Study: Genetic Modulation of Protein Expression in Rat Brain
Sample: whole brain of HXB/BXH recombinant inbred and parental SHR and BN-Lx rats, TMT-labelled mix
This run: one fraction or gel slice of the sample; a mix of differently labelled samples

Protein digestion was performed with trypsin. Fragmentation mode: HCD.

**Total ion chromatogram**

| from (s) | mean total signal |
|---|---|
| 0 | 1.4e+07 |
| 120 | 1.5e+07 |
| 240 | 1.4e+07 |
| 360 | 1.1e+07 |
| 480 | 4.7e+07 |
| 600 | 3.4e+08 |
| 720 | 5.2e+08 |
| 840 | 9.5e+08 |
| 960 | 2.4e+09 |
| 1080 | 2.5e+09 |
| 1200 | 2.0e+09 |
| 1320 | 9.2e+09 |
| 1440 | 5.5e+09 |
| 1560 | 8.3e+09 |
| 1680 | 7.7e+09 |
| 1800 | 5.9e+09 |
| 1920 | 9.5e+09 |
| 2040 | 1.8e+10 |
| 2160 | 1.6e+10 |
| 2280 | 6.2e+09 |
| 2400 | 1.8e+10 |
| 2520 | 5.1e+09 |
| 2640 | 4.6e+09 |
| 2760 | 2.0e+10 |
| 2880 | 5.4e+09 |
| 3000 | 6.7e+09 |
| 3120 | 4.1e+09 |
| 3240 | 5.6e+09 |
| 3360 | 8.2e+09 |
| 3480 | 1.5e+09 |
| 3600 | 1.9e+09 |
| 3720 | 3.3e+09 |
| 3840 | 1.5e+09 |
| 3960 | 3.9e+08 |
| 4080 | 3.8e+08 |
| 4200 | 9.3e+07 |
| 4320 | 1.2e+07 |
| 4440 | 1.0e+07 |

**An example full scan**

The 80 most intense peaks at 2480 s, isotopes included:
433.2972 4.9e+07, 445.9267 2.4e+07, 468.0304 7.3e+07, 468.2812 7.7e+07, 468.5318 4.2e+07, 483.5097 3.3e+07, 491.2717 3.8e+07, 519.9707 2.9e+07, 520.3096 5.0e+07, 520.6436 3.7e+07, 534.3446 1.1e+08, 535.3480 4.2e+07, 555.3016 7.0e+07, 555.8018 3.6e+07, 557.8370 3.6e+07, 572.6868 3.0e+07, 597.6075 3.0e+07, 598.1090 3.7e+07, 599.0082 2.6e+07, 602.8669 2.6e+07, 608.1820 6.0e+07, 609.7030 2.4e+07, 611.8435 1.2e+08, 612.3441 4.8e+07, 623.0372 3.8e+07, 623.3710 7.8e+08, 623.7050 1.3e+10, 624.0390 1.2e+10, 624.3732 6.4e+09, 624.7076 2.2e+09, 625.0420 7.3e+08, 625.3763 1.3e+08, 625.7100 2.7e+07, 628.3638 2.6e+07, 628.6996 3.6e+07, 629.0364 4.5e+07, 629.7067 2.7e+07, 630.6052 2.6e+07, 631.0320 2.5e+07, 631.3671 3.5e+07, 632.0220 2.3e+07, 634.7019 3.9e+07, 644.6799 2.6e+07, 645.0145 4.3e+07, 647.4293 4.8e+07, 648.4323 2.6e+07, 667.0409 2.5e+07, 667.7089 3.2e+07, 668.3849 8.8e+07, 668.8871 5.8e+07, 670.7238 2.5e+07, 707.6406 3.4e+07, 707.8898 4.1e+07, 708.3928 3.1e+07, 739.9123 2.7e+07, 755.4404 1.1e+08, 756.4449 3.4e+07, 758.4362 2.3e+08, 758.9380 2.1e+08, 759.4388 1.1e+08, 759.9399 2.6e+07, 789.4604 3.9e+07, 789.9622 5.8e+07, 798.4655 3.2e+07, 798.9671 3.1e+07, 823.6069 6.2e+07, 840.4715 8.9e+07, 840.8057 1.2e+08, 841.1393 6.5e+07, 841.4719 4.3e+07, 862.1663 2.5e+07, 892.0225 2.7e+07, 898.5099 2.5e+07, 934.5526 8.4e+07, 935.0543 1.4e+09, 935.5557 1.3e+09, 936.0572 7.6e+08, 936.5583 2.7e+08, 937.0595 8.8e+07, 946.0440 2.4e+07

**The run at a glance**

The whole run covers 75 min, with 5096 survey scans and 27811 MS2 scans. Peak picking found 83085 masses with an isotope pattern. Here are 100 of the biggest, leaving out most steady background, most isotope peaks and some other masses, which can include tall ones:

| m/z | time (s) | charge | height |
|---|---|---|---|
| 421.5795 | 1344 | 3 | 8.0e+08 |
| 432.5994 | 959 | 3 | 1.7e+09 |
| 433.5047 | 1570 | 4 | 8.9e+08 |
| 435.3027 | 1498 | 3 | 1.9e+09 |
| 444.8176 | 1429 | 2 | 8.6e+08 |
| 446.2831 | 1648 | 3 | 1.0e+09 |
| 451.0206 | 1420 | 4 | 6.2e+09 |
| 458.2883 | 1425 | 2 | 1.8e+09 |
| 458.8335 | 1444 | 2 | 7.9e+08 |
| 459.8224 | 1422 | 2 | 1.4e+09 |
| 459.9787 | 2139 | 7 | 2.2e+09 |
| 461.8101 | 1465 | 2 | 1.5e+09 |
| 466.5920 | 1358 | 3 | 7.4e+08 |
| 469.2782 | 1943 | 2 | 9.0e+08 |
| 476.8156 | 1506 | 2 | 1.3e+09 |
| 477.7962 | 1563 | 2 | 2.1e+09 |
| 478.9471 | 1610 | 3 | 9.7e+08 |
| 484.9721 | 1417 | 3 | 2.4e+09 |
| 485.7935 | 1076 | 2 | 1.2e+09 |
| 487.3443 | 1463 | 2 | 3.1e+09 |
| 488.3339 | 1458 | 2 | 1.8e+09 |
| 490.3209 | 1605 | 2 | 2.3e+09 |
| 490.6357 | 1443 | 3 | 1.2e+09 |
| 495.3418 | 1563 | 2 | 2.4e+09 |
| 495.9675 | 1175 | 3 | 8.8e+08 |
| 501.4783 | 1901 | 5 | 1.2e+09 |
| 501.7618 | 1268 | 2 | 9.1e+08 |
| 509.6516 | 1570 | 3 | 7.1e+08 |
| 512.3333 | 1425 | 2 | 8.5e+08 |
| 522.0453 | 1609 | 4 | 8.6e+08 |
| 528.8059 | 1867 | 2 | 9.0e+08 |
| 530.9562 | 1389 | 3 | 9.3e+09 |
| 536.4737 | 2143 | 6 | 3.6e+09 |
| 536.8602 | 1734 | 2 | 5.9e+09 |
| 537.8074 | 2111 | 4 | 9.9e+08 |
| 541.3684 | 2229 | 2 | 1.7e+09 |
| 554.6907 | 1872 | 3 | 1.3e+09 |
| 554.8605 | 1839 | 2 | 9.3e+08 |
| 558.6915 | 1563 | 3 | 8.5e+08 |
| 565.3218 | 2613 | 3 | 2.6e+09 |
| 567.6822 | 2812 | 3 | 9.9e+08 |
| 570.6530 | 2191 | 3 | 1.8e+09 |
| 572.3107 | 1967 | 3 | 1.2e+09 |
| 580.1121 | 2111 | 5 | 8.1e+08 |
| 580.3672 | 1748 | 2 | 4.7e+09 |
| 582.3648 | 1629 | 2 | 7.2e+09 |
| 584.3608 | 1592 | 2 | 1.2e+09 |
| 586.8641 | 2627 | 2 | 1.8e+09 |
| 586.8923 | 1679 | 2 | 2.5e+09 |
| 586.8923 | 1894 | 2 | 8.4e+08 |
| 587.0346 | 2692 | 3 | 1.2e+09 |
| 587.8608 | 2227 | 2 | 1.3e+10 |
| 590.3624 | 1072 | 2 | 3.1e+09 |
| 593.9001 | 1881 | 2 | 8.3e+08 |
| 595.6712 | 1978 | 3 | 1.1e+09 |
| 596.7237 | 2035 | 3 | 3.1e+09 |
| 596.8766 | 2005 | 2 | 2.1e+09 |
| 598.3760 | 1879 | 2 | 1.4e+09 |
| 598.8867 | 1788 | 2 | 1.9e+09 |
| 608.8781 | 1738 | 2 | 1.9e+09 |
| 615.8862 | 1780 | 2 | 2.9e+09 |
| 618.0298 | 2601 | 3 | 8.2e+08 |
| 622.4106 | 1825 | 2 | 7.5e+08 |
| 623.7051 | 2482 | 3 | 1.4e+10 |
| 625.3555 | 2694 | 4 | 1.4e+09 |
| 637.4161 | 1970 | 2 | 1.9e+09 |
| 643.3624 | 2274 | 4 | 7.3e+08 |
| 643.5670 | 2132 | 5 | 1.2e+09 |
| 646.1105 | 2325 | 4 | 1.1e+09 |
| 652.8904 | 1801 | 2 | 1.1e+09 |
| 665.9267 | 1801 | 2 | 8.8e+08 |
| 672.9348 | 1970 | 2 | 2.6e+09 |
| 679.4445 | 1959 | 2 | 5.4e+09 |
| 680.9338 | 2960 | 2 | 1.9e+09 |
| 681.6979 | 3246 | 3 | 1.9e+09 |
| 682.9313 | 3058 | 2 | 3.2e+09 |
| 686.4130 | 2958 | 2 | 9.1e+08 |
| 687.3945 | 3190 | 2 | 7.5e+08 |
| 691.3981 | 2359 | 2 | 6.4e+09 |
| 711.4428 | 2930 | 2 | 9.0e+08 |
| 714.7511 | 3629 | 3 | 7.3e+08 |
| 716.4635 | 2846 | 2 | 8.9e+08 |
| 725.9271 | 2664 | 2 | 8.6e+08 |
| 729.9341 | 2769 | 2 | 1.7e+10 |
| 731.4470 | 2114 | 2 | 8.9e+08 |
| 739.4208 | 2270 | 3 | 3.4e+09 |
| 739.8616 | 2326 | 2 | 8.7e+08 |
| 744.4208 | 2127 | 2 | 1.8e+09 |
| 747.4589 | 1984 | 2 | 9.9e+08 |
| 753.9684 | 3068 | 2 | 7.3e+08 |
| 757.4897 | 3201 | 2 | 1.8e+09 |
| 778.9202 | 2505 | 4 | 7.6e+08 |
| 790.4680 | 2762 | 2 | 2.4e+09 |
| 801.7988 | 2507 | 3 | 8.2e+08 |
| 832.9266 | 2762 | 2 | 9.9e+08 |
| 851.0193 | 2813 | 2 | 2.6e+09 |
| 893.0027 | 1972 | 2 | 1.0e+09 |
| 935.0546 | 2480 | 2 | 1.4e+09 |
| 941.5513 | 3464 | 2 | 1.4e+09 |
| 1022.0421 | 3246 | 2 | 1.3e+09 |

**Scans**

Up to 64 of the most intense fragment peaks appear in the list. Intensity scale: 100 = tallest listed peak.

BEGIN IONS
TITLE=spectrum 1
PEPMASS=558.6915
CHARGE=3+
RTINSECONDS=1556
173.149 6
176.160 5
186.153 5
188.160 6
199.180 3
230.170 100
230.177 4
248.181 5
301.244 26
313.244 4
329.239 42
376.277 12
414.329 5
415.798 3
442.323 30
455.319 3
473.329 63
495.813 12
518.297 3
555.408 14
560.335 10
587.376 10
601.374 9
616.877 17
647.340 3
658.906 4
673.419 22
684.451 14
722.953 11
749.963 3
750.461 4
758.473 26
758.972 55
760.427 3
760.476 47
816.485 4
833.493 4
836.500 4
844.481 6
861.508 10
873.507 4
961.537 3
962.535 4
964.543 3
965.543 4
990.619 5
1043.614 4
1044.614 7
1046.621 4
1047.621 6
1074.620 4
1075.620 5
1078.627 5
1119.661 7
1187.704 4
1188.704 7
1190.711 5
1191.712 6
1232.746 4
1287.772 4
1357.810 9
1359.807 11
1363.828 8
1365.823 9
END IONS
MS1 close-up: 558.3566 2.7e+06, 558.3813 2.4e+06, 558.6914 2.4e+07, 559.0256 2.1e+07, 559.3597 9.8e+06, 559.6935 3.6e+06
Plausible peptides:
1. (+229.16)-VIIEC(+57.02)K(+229.16)PK(+229.16) - 0.99
Assigned peaks: y1 at 376.277, y2 at 473.329, y3^2 at 415.798, y4 at 990.619, y4^2 at 495.813, y5 at 1119.661, y5^2 at 560.335, y6 at 1232.746, y6^2 at 616.877, y7^2 at 673.419, b1 at 329.239, b2 at 442.323, b3 at 555.408, b4 at 684.451, b5 at 844.481, b6^2 at 601.374, y2-H2O at 455.319, a1 at 301.244, a2 at 414.329, a5 at 816.485, internal C(+57.02)K(+229.16) at 518.297, internal EC(+57.02)K(+229.16) at 647.340, internal IEC(+57.02)K(+229.16) at 760.427, intact tag at 230.170

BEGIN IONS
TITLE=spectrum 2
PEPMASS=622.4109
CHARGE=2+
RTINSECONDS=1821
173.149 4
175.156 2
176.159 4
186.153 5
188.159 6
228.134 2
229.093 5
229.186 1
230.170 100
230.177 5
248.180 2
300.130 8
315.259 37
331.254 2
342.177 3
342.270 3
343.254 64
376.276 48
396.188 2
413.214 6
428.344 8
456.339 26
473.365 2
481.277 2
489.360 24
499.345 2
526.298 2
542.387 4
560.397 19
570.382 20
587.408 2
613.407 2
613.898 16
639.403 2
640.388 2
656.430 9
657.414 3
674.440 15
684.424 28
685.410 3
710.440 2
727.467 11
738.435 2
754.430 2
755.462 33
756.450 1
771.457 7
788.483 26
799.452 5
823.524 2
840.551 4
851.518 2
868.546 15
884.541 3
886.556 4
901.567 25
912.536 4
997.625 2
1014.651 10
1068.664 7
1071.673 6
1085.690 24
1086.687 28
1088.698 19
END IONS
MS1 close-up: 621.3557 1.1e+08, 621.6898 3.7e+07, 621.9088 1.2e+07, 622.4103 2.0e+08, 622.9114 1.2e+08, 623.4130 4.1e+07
Plausible peptides:
1. (+229.16)-LINNAIK(+229.16) - 0.75
2. (+229.16)-LLNNAIK(+229.16) - 0.20
The I/L forms fit the peaks equally well.
Assigned peaks, taking the likeliest candidate: y1 at 376.276, y2 at 489.360, y3 at 560.397, y4 at 674.440, y5 at 788.483, y6 at 901.567, b1 at 343.254, b2 at 456.339, b3 at 570.382, b4 at 684.424, b5 at 755.462, b6 at 868.546, y4-H2O at 656.430, y4-NH3 at 657.414, y5-NH3 at 771.457, y6-NH3 at 884.541, b5-NH3 at 738.435, b6-NH3 at 851.518, a1 at 315.259, a2 at 428.344, a3 at 542.387, a5 at 727.467, a6 at 840.551, p-H2O^2 at 613.407, p-NH3^2 at 613.898, internal IN at 228.134, internal NN at 229.093, internal NNA at 300.130, internal INN at 342.177, internal INNA at 413.214, intact tag at 230.170

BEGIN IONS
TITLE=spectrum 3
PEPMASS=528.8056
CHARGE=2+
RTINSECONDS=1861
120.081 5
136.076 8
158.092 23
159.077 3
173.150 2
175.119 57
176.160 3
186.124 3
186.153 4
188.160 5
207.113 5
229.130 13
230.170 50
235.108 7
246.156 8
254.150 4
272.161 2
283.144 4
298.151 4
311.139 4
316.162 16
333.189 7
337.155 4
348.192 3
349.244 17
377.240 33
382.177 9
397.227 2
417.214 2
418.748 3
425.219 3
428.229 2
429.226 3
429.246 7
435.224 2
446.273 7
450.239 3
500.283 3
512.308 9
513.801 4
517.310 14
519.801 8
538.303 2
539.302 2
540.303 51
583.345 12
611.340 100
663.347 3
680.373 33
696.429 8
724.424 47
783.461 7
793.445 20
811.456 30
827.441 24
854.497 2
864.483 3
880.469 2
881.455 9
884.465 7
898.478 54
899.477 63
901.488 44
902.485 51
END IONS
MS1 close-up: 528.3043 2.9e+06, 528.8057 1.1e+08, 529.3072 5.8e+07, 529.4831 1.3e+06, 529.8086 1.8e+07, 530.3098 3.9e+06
Plausible peptides:
1. (+229.16)-FYALSAR - 0.99
Assigned peaks: y1 at 175.119, y2 at 246.156, y3 at 333.189, y4 at 446.273, y5 at 517.310, y6 at 680.373, b1 at 377.240, b2 at 540.303, b3 at 611.340, b4 at 724.424, b5 at 811.456, y1-NH3 at 158.092, y2-NH3 at 229.130, y3-NH3 at 316.162, y4-NH3 at 429.246, y5-NH3 at 500.283, y6-NH3 at 663.347, b5-H2O at 793.445, b6-H2O at 864.483, a1 at 349.244, a2 at 512.308, a3 at 583.345, a4 at 696.429, a5 at 783.461, p-H2O^2 at 519.801, internal SA at 159.077, internal YA-CO at 207.113, internal YA at 235.108, internal ALS-H2O at 254.150, internal ALS at 272.161, internal YAL at 348.192, internal YALS at 435.224, F immonium at 120.081, Y immonium at 136.076, intact tag at 230.170

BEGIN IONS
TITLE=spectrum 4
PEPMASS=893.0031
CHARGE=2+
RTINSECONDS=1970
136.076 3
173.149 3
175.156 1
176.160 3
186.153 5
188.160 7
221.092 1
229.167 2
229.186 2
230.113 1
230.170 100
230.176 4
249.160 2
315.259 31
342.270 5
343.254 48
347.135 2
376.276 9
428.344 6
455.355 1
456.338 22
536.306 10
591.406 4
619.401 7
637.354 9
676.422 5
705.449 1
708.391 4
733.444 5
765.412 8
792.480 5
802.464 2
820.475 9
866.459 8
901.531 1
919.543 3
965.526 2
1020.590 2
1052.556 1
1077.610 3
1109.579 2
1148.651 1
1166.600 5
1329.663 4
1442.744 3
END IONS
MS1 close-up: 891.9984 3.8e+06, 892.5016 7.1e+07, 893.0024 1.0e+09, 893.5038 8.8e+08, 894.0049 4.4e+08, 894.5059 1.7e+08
Plausible peptides:
1. (+229.16)-IIYGGSVTGATC(+57.02)K(+229.16) - 0.99
Assigned peaks: y1 at 376.276, y2 at 536.306, y3 at 637.354, y4 at 708.391, y5 at 765.412, y6 at 866.459, y7 at 965.526, y8 at 1052.556, y9 at 1109.579, y10 at 1166.600, y11 at 1329.663, y12 at 1442.744, b1 at 343.254, b2 at 456.338, b3 at 619.401, b4 at 676.422, b5 at 733.444, b6 at 820.475, b7 at 919.543, b8 at 1020.590, b9 at 1077.610, b10 at 1148.651, b6-H2O at 802.464, b7-H2O at 901.531, a1 at 315.259, a2 at 428.344, a3 at 591.406, a5 at 705.449, a6 at 792.480, internal YG at 221.092, internal TGA at 230.113, Y immonium at 136.076, intact tag at 230.170

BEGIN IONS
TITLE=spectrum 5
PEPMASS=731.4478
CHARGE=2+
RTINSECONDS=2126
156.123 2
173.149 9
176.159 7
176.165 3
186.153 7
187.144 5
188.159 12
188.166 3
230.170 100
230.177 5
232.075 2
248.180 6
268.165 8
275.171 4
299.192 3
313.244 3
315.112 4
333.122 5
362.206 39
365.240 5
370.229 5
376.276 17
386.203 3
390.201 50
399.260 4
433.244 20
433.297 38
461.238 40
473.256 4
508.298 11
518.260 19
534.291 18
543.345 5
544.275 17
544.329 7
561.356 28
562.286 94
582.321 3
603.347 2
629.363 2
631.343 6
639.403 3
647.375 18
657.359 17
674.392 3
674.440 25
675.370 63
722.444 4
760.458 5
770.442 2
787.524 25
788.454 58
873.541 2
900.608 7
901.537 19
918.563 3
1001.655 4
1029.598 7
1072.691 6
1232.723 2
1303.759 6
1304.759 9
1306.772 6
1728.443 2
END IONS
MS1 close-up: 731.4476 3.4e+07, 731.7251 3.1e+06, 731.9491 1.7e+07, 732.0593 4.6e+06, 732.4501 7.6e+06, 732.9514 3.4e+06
Plausible peptides:
1. (+229.16)-C(+57.02)ATILLQGK(+229.16) - 0.99
Assigned peaks: y1 at 376.276, y2 at 433.297, y3 at 561.356, y4 at 674.440, y5 at 787.524, y6 at 900.608, y7 at 1001.655, y8 at 1072.691, b1 at 390.201, b2 at 461.238, b3 at 562.286, b4 at 675.370, b5 at 788.454, b6 at 901.537, b7 at 1029.598, y3-H2O at 543.345, y3-NH3 at 544.329, b3-H2O at 544.275, b4-H2O at 657.359, b5-H2O at 770.442, a1 at 362.206, a2 at 433.244, a3 at 534.291, a4 at 647.375, a5 at 760.458, a6 at 873.541, p-H2O^2 at 722.444, internal ATIL at 399.260, intact tag at 230.170

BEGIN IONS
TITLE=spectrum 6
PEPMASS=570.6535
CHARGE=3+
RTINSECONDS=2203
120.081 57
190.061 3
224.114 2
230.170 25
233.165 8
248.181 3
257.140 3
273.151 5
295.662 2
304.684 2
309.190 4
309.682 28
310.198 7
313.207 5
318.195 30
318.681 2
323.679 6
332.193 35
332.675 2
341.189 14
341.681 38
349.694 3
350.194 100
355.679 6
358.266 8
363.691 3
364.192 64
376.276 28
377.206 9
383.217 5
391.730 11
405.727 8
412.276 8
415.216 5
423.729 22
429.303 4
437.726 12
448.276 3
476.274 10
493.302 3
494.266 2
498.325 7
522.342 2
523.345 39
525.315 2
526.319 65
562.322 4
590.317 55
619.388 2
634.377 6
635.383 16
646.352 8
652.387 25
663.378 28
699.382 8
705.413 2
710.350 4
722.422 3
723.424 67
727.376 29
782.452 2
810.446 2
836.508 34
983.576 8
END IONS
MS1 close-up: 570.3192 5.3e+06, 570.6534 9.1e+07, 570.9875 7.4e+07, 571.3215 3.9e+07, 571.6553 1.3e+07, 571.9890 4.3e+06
Plausible peptides:
1. (+229.16)-M(+15.99)VNHFIAEFK(+229.16) - 0.99
Assigned peaks: y1 at 376.276, y2 at 523.345, y3 at 652.387, y4 at 723.424, y5 at 836.508, y6 at 983.576, b1 at 377.206, b2 at 476.274, b3 at 590.317, b4 at 727.376, b4^2 at 364.192, b5^2 at 437.726, b6^2 at 494.266, y1-H2O at 358.266, y3-H2O at 634.377, y4-H2O at 705.413, b2-CH4SO at 412.276, b3-CH4SO at 526.319, b4-CH4SO at 663.378, b4-NH3 at 710.350, b4-NH3^2 at 355.679, b5-CH4SO at 810.446, a2 at 448.276, a3 at 562.322, a4 at 699.382, F immonium at 120.081, intact tag at 230.170

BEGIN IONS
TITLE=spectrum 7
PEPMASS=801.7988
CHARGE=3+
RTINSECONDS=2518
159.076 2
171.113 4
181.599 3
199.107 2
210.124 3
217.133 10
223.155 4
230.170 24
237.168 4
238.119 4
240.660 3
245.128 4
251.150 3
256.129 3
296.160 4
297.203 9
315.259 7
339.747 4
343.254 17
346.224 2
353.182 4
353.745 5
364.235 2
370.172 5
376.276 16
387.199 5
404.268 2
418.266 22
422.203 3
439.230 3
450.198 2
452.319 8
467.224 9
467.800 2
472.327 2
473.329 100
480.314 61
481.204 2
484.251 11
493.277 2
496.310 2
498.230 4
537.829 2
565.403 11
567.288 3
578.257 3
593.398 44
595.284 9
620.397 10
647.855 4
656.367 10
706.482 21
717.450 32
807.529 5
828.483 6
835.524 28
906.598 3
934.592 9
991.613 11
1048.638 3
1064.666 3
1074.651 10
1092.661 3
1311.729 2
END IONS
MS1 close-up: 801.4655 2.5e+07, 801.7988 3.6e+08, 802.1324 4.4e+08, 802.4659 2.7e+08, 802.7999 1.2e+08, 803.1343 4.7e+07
Plausible peptides:
1. (+229.16)-LHIIEVGTPPTGNQPFPK(+229.16) - 0.99
Assigned peaks: y1 at 376.276, y2 at 473.329, y2^2 at 237.168, y3 at 620.397, y4 at 717.450, y10 at 1311.729, y10^2 at 656.367, b1 at 343.254, b2 at 480.314, b2^2 at 240.660, b3 at 593.398, b3^2 at 297.203, b4 at 706.482, b4^2 at 353.745, b5 at 835.524, b5^2 at 418.266, b6 at 934.592, b6^2 at 467.800, b7 at 991.613, b7^2 at 496.310, b8 at 1092.661, y5-NH3 at 828.483, y10-NH3^2 at 647.855, b8-H2O at 1074.651, b8-H2O^2 at 537.829, a1 at 315.259, a2 at 452.319, a3 at 565.403, a5 at 807.529, a6 at 906.598, a8 at 1064.666, internal GT at 159.076, internal TP-CO at 171.113, internal TP at 199.107, internal PF-CO at 217.133, internal HI-CO at 223.155, internal GTP-H2O at 238.119, internal PF at 245.128, internal HI at 251.150, internal GTP at 256.129, internal TPP at 296.160, internal GTPP at 353.182, internal HII at 364.235, internal PTGN at 370.172, internal PPTGN at 467.224, internal HIIE at 493.277, internal PTGNQ at 498.230, internal PPTGNQ at 595.284, intact tag at 230.170

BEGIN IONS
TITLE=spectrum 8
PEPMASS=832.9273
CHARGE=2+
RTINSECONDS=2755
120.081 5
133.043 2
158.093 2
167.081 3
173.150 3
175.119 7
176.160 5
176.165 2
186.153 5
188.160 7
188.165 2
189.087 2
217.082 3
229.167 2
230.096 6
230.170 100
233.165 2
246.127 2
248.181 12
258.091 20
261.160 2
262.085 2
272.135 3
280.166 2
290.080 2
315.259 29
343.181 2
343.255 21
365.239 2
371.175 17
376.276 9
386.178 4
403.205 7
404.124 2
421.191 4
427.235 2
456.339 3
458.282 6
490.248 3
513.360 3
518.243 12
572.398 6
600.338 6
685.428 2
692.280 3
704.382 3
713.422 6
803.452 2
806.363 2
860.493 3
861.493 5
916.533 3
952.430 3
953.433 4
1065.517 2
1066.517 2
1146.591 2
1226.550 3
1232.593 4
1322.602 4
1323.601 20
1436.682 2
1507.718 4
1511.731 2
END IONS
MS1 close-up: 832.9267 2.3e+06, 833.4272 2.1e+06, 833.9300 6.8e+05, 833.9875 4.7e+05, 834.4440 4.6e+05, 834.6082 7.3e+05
Plausible peptides:
1. (+229.16)-LPC(+57.02)IFIC(+57.02)ENNR - 0.99
Assigned peaks: y1 at 175.119, y3 at 403.205, y5 at 692.280, y7 at 952.430, y8 at 1065.517, y10 at 1322.602, b1 at 343.255, b3 at 600.338, b4 at 713.422, b5 at 860.493, y1-NH3 at 158.093, y2-NH3 at 272.135, y3-NH3 at 386.178, a1 at 315.259, a4 at 685.428, internal PC(+57.02)I at 371.175, internal C(+57.02)EN at 404.124, internal C(+57.02)IF at 421.191, internal PC(+57.02)IF at 518.243, F immonium at 120.081, C(cam) immonium at 133.043, intact tag at 230.170, y8 13C at 1066.517

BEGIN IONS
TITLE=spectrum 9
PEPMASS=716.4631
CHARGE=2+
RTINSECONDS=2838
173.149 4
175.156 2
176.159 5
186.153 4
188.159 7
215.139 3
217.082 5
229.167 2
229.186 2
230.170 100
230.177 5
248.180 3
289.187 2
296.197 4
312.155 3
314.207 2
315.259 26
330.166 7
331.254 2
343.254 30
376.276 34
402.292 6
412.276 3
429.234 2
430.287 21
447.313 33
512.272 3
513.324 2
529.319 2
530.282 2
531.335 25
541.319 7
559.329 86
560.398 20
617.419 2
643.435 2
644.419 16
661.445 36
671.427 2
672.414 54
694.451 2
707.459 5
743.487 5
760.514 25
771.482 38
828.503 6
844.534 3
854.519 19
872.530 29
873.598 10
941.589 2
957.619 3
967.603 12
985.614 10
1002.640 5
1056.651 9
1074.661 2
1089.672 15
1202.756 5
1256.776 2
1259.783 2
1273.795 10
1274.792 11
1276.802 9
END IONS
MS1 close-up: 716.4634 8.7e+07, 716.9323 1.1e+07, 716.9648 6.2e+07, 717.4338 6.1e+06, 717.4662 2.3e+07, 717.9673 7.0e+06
Plausible peptides:
1. (+229.16)-LSEIVTLAK(+229.16) - 0.99
Assigned peaks: y1 at 376.276, y2 at 447.313, y3 at 560.398, y4 at 661.445, y5 at 760.514, y6 at 873.598, y7 at 1002.640, y8 at 1089.672, b1 at 343.254, b2 at 430.287, b3 at 559.329, b4 at 672.414, b5 at 771.482, b6 at 872.530, b7 at 985.614, b8 at 1056.651, y4-H2O at 643.435, y4-NH3 at 644.419, y5-NH3 at 743.487, b2-H2O at 412.276, b3-H2O at 541.319, b6-H2O at 854.519, b7-H2O at 967.603, a1 at 315.259, a2 at 402.292, a3 at 531.335, a6 at 844.534, a7 at 957.619, p-H2O^2 at 707.459, internal TL at 215.139, internal SE at 217.082, internal IVT-H2O at 296.197, internal SEI-H2O at 312.155, internal IVT at 314.207, internal SEI at 330.166, internal SEIV at 429.234, intact tag at 230.170

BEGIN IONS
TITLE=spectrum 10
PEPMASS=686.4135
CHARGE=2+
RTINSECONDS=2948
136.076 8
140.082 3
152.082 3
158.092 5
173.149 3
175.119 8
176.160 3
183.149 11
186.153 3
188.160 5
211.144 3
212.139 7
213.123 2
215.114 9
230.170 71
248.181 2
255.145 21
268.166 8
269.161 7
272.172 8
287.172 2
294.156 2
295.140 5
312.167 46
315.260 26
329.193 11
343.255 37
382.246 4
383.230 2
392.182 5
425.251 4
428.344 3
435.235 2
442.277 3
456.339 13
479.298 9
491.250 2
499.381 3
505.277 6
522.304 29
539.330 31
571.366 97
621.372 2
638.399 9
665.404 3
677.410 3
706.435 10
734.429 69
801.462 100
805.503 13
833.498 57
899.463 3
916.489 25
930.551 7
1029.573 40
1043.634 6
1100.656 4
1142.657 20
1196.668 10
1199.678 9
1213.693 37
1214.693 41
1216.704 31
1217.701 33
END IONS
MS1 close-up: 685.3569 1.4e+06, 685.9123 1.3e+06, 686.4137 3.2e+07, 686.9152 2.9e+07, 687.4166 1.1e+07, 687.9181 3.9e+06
Plausible peptides:
1. (+229.16)-LLDYVPIGPR - 0.99
Assigned peaks: y1 at 175.119, y2 at 272.172, y3 at 329.193, y4 at 442.277, y5 at 539.330, y6 at 638.399, y7 at 801.462, y8 at 916.489, y9 at 1029.573, b1 at 343.255, b2 at 456.339, b3 at 571.366, b4 at 734.429, b5 at 833.498, b6 at 930.551, b7 at 1043.634, b8 at 1100.656, y1-NH3 at 158.092, y2-NH3 at 255.145, y3-NH3 at 312.167, y4-NH3 at 425.251, y5-NH3 at 522.304, y6-NH3 at 621.372, y8-NH3 at 899.463, a1 at 315.260, a2 at 428.344, a4 at 706.435, a5 at 805.503, p-H2O^2 at 677.410, internal PI-CO at 183.149, internal PI at 211.144, internal PIG at 268.166, internal LDY at 392.182, internal LDYV at 491.250, Y immonium at 136.076, intact tag at 230.170

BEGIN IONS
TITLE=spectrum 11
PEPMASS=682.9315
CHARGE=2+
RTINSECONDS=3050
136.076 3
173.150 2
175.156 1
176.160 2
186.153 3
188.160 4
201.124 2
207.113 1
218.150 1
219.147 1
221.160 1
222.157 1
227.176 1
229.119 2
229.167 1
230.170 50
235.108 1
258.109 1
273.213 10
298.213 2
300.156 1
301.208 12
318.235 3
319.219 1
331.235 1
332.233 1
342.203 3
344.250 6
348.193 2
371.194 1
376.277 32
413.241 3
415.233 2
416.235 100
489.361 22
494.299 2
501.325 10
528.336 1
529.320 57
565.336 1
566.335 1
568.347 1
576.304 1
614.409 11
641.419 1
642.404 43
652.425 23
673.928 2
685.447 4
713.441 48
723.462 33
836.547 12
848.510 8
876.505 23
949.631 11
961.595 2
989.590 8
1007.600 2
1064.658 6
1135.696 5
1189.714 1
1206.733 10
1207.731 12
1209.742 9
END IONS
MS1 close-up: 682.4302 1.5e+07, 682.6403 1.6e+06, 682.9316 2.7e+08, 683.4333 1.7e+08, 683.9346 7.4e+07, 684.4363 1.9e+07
Plausible peptides:
1. (+229.16)-ADLIAYLK(+229.16) - 0.99
Assigned peaks: y1 at 376.277, y2 at 489.361, y3 at 652.425, y4 at 723.462, y5 at 836.547, y6 at 949.631, y7 at 1064.658, b1 at 301.208, b2 at 416.235, b3 at 529.320, b4 at 642.404, b5 at 713.441, b6 at 876.505, b7 at 989.590, a1 at 273.213, a3 at 501.325, a4 at 614.409, a5 at 685.447, a6 at 848.510, a7 at 961.595, p-H2O^2 at 673.928, internal DL-CO at 201.124, internal AY-CO at 207.113, internal LI at 227.176, internal DL at 229.119, internal AY at 235.108, internal LIA at 298.213, internal DLI at 342.203, internal IAY at 348.193, internal DLIA at 413.241, Y immonium at 136.076, intact tag at 230.170

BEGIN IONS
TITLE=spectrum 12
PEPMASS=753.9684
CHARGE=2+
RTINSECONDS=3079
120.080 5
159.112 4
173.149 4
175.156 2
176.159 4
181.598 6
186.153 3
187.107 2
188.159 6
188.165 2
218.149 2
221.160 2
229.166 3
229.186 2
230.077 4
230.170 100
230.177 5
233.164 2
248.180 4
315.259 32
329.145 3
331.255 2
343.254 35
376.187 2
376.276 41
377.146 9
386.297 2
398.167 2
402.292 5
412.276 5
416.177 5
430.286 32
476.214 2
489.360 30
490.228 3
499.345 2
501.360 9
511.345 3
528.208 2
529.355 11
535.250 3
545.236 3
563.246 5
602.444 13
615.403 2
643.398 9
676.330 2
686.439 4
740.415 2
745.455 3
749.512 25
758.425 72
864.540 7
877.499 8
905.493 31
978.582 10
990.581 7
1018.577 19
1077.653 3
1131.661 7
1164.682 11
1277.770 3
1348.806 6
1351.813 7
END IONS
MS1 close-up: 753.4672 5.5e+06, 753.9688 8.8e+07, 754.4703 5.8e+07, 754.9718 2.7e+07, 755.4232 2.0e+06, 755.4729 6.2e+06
Plausible peptides:
1. (+229.16)-ISVNDFIIK(+229.16) - 0.99
Assigned peaks: y1 at 376.276, y2 at 489.360, y3 at 602.444, y4 at 749.512, y5 at 864.540, y6 at 978.582, y7 at 1077.653, y8 at 1164.682, b1 at 343.254, b2 at 430.286, b3 at 529.355, b4 at 643.398, b5 at 758.425, b6 at 905.493, b7 at 1018.577, b8 at 1131.661, b2-H2O at 412.276, b3-H2O at 511.345, b5-H2O at 740.415, a1 at 315.259, a2 at 402.292, a3 at 501.360, a4 at 615.403, a6 at 877.499, a7 at 990.581, p-NH3^2 at 745.455, internal SV-CO at 159.112, internal SV at 187.107, internal ND at 230.077, internal VND at 329.145, internal DFI at 376.187, internal NDF at 377.146, internal SVND at 416.177, internal VNDF at 476.214, internal NDFI at 490.228, F immonium at 120.080, intact tag at 230.170

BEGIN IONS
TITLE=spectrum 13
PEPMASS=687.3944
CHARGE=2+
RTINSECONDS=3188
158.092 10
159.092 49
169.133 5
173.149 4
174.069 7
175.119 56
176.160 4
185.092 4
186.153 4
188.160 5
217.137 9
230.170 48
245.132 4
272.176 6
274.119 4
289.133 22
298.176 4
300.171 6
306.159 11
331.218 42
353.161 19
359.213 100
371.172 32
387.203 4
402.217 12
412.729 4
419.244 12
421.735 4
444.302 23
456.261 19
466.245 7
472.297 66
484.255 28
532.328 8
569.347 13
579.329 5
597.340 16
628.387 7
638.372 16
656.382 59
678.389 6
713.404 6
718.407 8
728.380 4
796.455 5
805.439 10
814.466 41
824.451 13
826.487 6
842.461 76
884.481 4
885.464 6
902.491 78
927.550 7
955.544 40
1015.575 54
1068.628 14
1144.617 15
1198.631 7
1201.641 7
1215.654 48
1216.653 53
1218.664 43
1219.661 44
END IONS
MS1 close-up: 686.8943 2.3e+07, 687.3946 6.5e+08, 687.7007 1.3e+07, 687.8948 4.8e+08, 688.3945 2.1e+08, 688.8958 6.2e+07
Plausible peptides:
1. (+229.16)-ELPSWILMR - 0.99
Assigned peaks: y1 at 175.119, y2 at 306.159, y3 at 419.244, y4 at 532.328, y5 at 718.407, y6 at 805.439, y7 at 902.491, y8 at 1015.575, b1 at 359.213, b2 at 472.297, b3 at 569.347, b4 at 656.382, b5 at 842.461, b6 at 955.544, b7 at 1068.628, y1-NH3 at 158.092, y2-NH3 at 289.133, y3-NH3 at 402.217, y7-H2O at 884.481, y7-NH3 at 885.464, b4-H2O at 638.372, b5-H2O at 824.451, a1 at 331.218, a2 at 444.302, a4 at 628.387, a5 at 814.466, a6 at 927.550, p-H2O^2 at 678.389, internal PS at 185.092, internal LM-CO at 217.137, internal LM at 245.132, internal WI-CO at 272.176, internal SW at 274.119, internal LPS at 298.176, internal WI at 300.171, internal PSW-H2O at 353.161, internal PSW at 371.172, internal SWI at 387.203, internal LPSW at 484.255, internal PSWIL at 597.340, internal PSWILM at 728.380, W immonium at 159.092, intact tag at 230.170

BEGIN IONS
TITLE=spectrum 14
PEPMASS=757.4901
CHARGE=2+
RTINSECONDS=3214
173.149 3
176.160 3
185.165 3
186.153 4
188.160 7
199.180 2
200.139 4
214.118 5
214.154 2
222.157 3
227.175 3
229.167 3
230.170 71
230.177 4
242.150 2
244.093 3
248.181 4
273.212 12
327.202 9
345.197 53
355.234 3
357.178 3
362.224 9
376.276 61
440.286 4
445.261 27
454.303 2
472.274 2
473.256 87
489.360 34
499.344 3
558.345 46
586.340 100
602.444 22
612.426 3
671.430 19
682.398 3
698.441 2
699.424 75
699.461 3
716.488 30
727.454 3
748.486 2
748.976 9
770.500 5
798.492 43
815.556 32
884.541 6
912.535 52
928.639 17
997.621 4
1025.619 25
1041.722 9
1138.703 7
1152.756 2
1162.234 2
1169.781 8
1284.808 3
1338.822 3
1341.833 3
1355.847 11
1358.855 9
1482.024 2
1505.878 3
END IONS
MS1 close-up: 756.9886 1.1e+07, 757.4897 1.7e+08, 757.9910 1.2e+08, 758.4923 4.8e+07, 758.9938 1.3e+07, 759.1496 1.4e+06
Plausible peptides:
1. (+229.16)-DQLIVNLLK(+229.16) - 0.99
Assigned peaks: y1 at 376.276, y2 at 489.360, y3 at 602.444, y4 at 716.488, y5 at 815.556, y6 at 928.639, y7 at 1041.722, y8 at 1169.781, b1 at 345.197, b2 at 473.256, b3 at 586.340, b4 at 699.424, b5 at 798.492, b6 at 912.535, b7 at 1025.619, b8 at 1138.703, y4-NH3 at 699.461, y8-NH3 at 1152.756, b4-NH3 at 682.398, a2 at 445.261, a3 at 558.345, a4 at 671.430, a5 at 770.500, a6 at 884.541, a7 at 997.621, p-H2O^2 at 748.486, p-NH3^2 at 748.976, internal LI-CO at 199.180, internal VN at 214.118, internal QL-CO at 214.154, internal LI at 227.175, internal QL at 242.150, internal IVN at 327.202, internal QLI at 355.234, internal LIVN at 440.286, internal QLIV at 454.303, intact tag at 230.170

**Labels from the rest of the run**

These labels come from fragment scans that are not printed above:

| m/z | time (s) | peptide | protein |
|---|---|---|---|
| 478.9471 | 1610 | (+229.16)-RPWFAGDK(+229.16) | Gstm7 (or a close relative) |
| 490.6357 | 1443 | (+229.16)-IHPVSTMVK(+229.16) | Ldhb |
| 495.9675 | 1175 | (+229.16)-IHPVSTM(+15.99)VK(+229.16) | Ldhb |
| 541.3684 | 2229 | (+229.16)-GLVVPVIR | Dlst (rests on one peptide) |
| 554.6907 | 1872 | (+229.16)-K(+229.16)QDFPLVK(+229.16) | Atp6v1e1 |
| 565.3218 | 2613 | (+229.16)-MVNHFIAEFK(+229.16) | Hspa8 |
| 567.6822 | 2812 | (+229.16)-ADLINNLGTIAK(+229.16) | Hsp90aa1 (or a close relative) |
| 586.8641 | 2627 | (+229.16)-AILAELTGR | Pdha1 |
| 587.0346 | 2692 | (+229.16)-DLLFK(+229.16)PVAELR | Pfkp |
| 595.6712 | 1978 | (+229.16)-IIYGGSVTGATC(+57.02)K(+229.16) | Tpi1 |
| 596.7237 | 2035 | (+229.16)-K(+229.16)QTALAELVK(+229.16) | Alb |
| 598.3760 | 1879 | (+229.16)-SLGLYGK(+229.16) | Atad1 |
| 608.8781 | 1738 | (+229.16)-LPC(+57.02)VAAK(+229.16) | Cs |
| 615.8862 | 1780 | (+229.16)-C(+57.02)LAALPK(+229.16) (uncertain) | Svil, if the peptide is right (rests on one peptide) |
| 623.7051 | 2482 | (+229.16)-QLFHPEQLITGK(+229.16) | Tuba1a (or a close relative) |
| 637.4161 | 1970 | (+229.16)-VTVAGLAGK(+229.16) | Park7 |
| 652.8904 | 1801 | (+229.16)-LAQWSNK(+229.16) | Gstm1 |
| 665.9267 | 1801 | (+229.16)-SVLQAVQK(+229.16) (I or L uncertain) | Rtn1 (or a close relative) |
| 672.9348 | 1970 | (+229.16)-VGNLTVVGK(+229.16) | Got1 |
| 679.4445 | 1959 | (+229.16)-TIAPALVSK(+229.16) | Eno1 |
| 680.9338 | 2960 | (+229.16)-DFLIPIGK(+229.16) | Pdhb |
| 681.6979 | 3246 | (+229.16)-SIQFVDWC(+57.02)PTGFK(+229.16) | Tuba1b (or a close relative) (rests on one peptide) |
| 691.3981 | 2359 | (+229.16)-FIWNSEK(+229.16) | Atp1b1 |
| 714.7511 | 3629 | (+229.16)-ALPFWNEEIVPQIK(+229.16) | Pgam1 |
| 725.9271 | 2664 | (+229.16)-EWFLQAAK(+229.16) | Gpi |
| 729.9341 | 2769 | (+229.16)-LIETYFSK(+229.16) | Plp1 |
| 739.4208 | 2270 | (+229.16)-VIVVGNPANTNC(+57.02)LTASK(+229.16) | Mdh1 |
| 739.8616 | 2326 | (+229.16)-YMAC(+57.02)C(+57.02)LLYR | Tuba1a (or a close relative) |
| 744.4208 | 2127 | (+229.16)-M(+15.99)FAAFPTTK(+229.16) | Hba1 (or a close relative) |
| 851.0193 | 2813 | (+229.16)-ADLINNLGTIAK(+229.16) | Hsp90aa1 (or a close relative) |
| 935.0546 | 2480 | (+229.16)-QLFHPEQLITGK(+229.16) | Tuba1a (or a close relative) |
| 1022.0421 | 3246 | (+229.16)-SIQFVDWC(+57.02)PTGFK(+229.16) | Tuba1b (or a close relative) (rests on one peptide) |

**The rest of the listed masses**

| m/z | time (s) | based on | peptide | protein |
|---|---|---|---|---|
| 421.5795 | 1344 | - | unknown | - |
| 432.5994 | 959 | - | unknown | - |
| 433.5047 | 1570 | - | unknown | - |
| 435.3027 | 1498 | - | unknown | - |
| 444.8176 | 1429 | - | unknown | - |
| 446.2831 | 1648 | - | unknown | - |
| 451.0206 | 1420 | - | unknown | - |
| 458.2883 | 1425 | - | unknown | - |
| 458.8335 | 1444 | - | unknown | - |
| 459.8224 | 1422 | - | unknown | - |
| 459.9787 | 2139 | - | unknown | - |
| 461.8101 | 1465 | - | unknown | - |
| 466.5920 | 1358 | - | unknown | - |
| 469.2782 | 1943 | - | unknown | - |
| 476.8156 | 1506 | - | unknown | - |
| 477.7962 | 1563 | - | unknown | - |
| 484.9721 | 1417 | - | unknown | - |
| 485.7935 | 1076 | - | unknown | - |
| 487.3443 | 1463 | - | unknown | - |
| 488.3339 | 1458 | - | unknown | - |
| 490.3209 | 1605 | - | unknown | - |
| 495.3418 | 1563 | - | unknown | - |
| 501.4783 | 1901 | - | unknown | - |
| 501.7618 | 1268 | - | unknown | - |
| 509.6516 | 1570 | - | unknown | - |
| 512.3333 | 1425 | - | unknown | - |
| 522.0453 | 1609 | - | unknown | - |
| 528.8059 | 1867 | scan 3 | (+229.16)-FYALSAR | Calr |
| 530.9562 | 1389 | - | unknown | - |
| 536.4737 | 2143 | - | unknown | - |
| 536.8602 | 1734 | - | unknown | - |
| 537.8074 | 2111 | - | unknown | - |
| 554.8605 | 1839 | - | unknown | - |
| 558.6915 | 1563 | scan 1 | (+229.16)-VIIEC(+57.02)K(+229.16)PK(+229.16) | Cntn1 |
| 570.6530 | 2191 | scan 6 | (+229.16)-M(+15.99)VNHFIAEFK(+229.16) | Hspa8 |
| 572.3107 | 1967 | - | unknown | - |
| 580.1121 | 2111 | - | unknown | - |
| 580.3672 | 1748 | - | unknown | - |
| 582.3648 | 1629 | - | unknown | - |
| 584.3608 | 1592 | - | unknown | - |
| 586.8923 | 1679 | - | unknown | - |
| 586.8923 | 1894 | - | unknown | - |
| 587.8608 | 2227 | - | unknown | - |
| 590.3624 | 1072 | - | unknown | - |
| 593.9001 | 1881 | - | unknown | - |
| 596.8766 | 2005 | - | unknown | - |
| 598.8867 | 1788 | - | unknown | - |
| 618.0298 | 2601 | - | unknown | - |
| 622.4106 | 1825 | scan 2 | (+229.16)-LINNAIK(+229.16) (I or L uncertain) | Ap2a2 |
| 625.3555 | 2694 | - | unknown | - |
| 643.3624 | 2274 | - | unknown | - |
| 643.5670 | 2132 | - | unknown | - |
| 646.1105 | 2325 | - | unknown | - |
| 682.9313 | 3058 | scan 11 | (+229.16)-ADLIAYLK(+229.16) | Cycs |
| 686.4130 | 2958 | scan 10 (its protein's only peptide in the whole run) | (+229.16)-LLDYVPIGPR | Nsf (rests on one peptide) |
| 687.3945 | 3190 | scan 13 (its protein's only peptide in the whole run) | (+229.16)-ELPSWILMR | Atp5mf (rests on one peptide) |
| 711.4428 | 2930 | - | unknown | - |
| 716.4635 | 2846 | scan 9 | (+229.16)-LSEIVTLAK(+229.16) | Sucla2 |
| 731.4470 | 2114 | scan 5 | (+229.16)-C(+57.02)ATILLQGK(+229.16) | Atp1a3 |
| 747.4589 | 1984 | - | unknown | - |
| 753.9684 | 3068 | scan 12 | (+229.16)-ISVNDFIIK(+229.16) | Dlat |
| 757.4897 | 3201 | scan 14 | (+229.16)-DQLIVNLLK(+229.16) | Ldha |
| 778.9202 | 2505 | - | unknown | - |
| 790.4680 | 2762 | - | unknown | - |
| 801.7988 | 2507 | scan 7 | (+229.16)-LHIIEVGTPPTGNQPFPK(+229.16) | Cltc |
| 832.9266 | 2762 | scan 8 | (+229.16)-LPC(+57.02)IFIC(+57.02)ENNR | Pdha1 |
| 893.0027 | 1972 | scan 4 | (+229.16)-IIYGGSVTGATC(+57.02)K(+229.16) | Tpi1 |
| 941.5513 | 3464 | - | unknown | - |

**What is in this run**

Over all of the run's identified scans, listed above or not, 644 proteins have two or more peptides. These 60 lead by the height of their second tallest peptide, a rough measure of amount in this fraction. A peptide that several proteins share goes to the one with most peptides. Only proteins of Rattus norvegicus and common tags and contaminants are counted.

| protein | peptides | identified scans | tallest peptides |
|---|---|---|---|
| Pyruvate dehydrogenase E1 component subunit alpha, somatic form, mitochondrial (Pdha1, P26284) | 6 | 8 | 1.8e+09 9.9e+08 1.2e+07 |
| Tubulin alpha-1A chain (Tuba1a, P68370) (or a close relative) | 10 | 71 | 1.4e+10 8.7e+08 4.0e+08 |
| Hemoglobin subunit alpha-1/2 (Hba1, P01946) | 5 | 10 | 1.8e+09 6.9e+08 5.9e+08 |
| Clathrin heavy chain 1 (Cltc, P11442) | 11 | 14 | 8.2e+08 5.3e+08 4.2e+07 |
| Pyruvate dehydrogenase E1 component subunit beta, mitochondrial (Pdhb, P49432) | 4 | 7 | 1.9e+09 4.3e+08 3.2e+07 |
| Dihydrolipoyllysine-residue acetyltransferase component of pyruvate dehydrogenase complex, mitochondrial (Dlat, P08461) | 7 | 12 | 7.3e+08 3.4e+08 2.6e+07 |
| Actin-related protein 3 (Actr3, Q4V7C7) | 4 | 17 | 3.0e+08 3.0e+08 4.4e+07 |
| Heat shock protein HSP 90-alpha (Hsp90aa1, P82995) | 8 | 16 | 2.6e+09 2.9e+08 1.2e+07 |
| Reticulon-1 (Rtn1, Q64548) | 3 | 6 | 8.8e+08 2.9e+08 5.3e+06 |
| Parkinson disease protein 7 homolog (Park7, O88767) | 3 | 4 | 1.9e+09 2.9e+08 1.3e+07 |
| Cytochrome c oxidase subunit 4 isoform 1, mitochondrial (Cox4i1, P10888) | 2 | 3 | 2.8e+08 2.6e+08 |
| Sodium/potassium-transporting ATPase subunit alpha-3 (Atp1a3, P06687) | 13 | 16 | 8.9e+08 2.2e+08 9.7e+07 |
| Phosphatidylinositol transfer protein alpha isoform (Pitpna, P16446) | 2 | 4 | 5.9e+08 2.2e+08 |
| Cytoplasmic dynein 1 heavy chain 1 (Dync1h1, P38650) | 9 | 12 | 2.2e+08 2.0e+08 1.5e+08 |
| AP-2 complex subunit alpha (Ap2a1, A6JAU3) | 4 | 6 | 4.1e+08 1.9e+08 9.7e+05 |
| Albumin (Alb, P02770) | 7 | 8 | 3.1e+09 1.7e+08 6.8e+07 |
| Dihydropyrimidinase-related protein 2 (Dpysl2, P47942) | 7 | 13 | 1.8e+09 1.6e+08 2.8e+07 |
| Non-selective voltage-gated ion channel VDAC3 (Vdac3, Q9R1Z0) | 3 | 5 | 3.0e+08 1.5e+08 3.8e+07 |
| Glucose-6-phosphate isomerase (Gpi, Q6P6V0) | 3 | 5 | 8.6e+08 1.5e+08 1.4e+08 |
| Large ribosomal subunit protein eL28 (Rpl28, P17702) | 2 | 3 | 3.1e+08 1.5e+08 |
| Cytoplasmic FMR1-interacting protein (Cyfip1, A0ABK0LKV3) | 7 | 13 | 2.9e+08 1.4e+08 6.0e+07 |
| Sodium/potassium-transporting ATPase subunit beta-1 (Atp1b1, P07340) | 4 | 8 | 6.4e+09 1.4e+08 9.0e+07 |
| Cullin-associated NEDD8-dissociated protein 1 (Cand1, P97536) | 6 | 10 | 2.2e+08 1.3e+08 7.5e+07 |
| 60 kDa heat shock protein, mitochondrial (Hspd1, P63039) | 3 | 15 | 1.5e+08 1.2e+08 6.9e+07 |
| ATP-dependent 6-phosphofructokinase, platelet type (Pfkp, P47860) | 4 | 6 | 1.2e+09 1.1e+08 2.4e+07 |
| Alcohol dehydrogenase class-3 (Adh5, P12711) | 3 | 4 | 3.9e+08 1.1e+08 2.4e+06 |
| Synaptojanin-1 (Synj1, Q62910) | 3 | 5 | 1.3e+08 1.0e+08 2.0e+07 |
| Trifunctional enzyme subunit alpha, mitochondrial (Hadha, Q64428) | 2 | 3 | 1.6e+08 1.0e+08 |
| Spectrin alpha chain, non-erythrocytic 1 (Sptan1, P16086) | 8 | 9 | 1.4e+08 9.8e+07 1.8e+07 |
| Aspartyl aminopeptidase (Dnpep, A6JW17) | 3 | 3 | 2.5e+08 9.4e+07 2.0e+06 |
| Glyceraldehyde-3-phosphate dehydrogenase (Gapdh, P04797) | 9 | 19 | 1.7e+08 9.2e+07 5.2e+07 |
| T-complex protein 1 subunit alpha (Tcp1, P28480) | 3 | 9 | 1.3e+08 9.1e+07 7.7e+07 |
| Glyoxalase domain-containing protein 4 (Glod4, Q5I0D1) | 3 | 6 | 2.3e+08 9.0e+07 7.0e+07 |
| Glutathione S-transferase Mu 1 (Gstm1, P04905) | 3 | 4 | 1.1e+09 9.0e+07 1.7e+06 |
| Aminopeptidase (Npepps, F1M9V7) | 4 | 13 | 4.3e+08 8.6e+07 1.6e+07 |
| Spectrin beta chain, non-erythrocytic 2 (Sptbn2, Q9QWN8) | 5 | 5 | 9.1e+07 8.6e+07 5.2e+07 |
| Amine oxidase [flavin-containing] B (Maob, P19643) | 3 | 3 | 1.0e+08 8.1e+07 7.0e+07 |
| Solute carrier family 25 member 3 (Slc25a3, P16036) | 2 | 15 | 9.5e+08 8.0e+07 |
| Mitogen-activated protein kinase 10 (Mapk10, P49187) (or a close relative) | 2 | 4 | 1.7e+08 8.0e+07 |
| COP9 signalosome complex subunit 2 (Cops2, P61203) | 3 | 3 | 1.5e+08 7.5e+07 9.2e+05 |
| V-type proton ATPase 116 kDa subunit a 1 (Atp6v0a1, P25286) | 3 | 3 | 1.2e+08 7.1e+07 3.4e+07 |
| Fumarylacetoacetase (Fah, P25093) | 2 | 4 | 1.2e+08 6.9e+07 |
| Contactin-associated protein 1 (Cntnap1, P97846) | 6 | 8 | 9.7e+07 6.5e+07 8.3e+06 |
| Heat shock 70 kDa protein 4L (Hspa4l, F7F2F3) | 3 | 8 | 7.2e+07 6.5e+07 2.7e+06 |
| Poly(U)-binding-splicing factor PUF60 (Puf60, Q9WV25) | 2 | 3 | 9.7e+07 6.5e+07 |
| Cytochrome b-c1 complex subunit 2, mitochondrial (Uqcrc2, P32551) | 3 | 4 | 1.0e+08 6.3e+07 2.2e+06 |
| Propionyl-CoA carboxylase beta chain, mitochondrial (Pccb, P07633) | 4 | 5 | 8.5e+07 6.0e+07 4.4e+07 |
| CAP-Gly domain-containing linker protein 1 (Clip1, Q9JK25) | 4 | 5 | 9.6e+07 5.9e+07 2.9e+07 |
| Nck-associated protein 1 (Nckap1, P55161) | 5 | 6 | 2.4e+08 5.8e+07 7.5e+06 |
| Inositol polyphosphate-4-phosphatase type I A (Inpp4a, Q62784) | 3 | 3 | 6.4e+07 5.8e+07 9.4e+06 |
| Protein RUFY3 (Rufy3, Q5FVJ0) | 3 | 7 | 2.4e+08 5.7e+07 5.0e+07 |
| Heat shock cognate 71 kDa protein (Hspa8, P63018) | 7 | 30 | 2.6e+09 5.6e+07 7.4e+06 |
| Alpha-1-macroglobulin (A1m, Q63041) | 5 | 6 | 1.5e+08 5.6e+07 3.4e+06 |
| Ubiquitin-conjugating enzyme E2 D2 (Ube2d2, P62839) (or a close relative) | 2 | 4 | 3.4e+08 5.6e+07 |
| Succinate--CoA ligase [ADP-forming] subunit beta, mitochondrial (Sucla2, F1LM47) | 5 | 11 | 8.9e+08 5.5e+07 9.8e+06 |
| Leucine-rich PPR motif-containing protein, mitochondrial (Lrpprc, Q5SGE0) | 4 | 5 | 8.5e+07 5.4e+07 1.6e+06 |
| Dmx-like 2 (Dmxl2, F1M3W5) | 6 | 8 | 1.0e+08 5.3e+07 5.6e+06 |
| AP-2 complex subunit alpha-2 (Ap2a2, P18484) | 5 | 6 | 7.5e+08 5.3e+07 1.1e+07 |
| Disks large homolog 2 (Dlg2, Q63622) | 2 | 3 | 1.2e+08 5.2e+07 |
| L-lactate dehydrogenase B chain (Ldhb, P42123) | 4 | 17 | 1.2e+09 5.1e+07 2.0e+06 |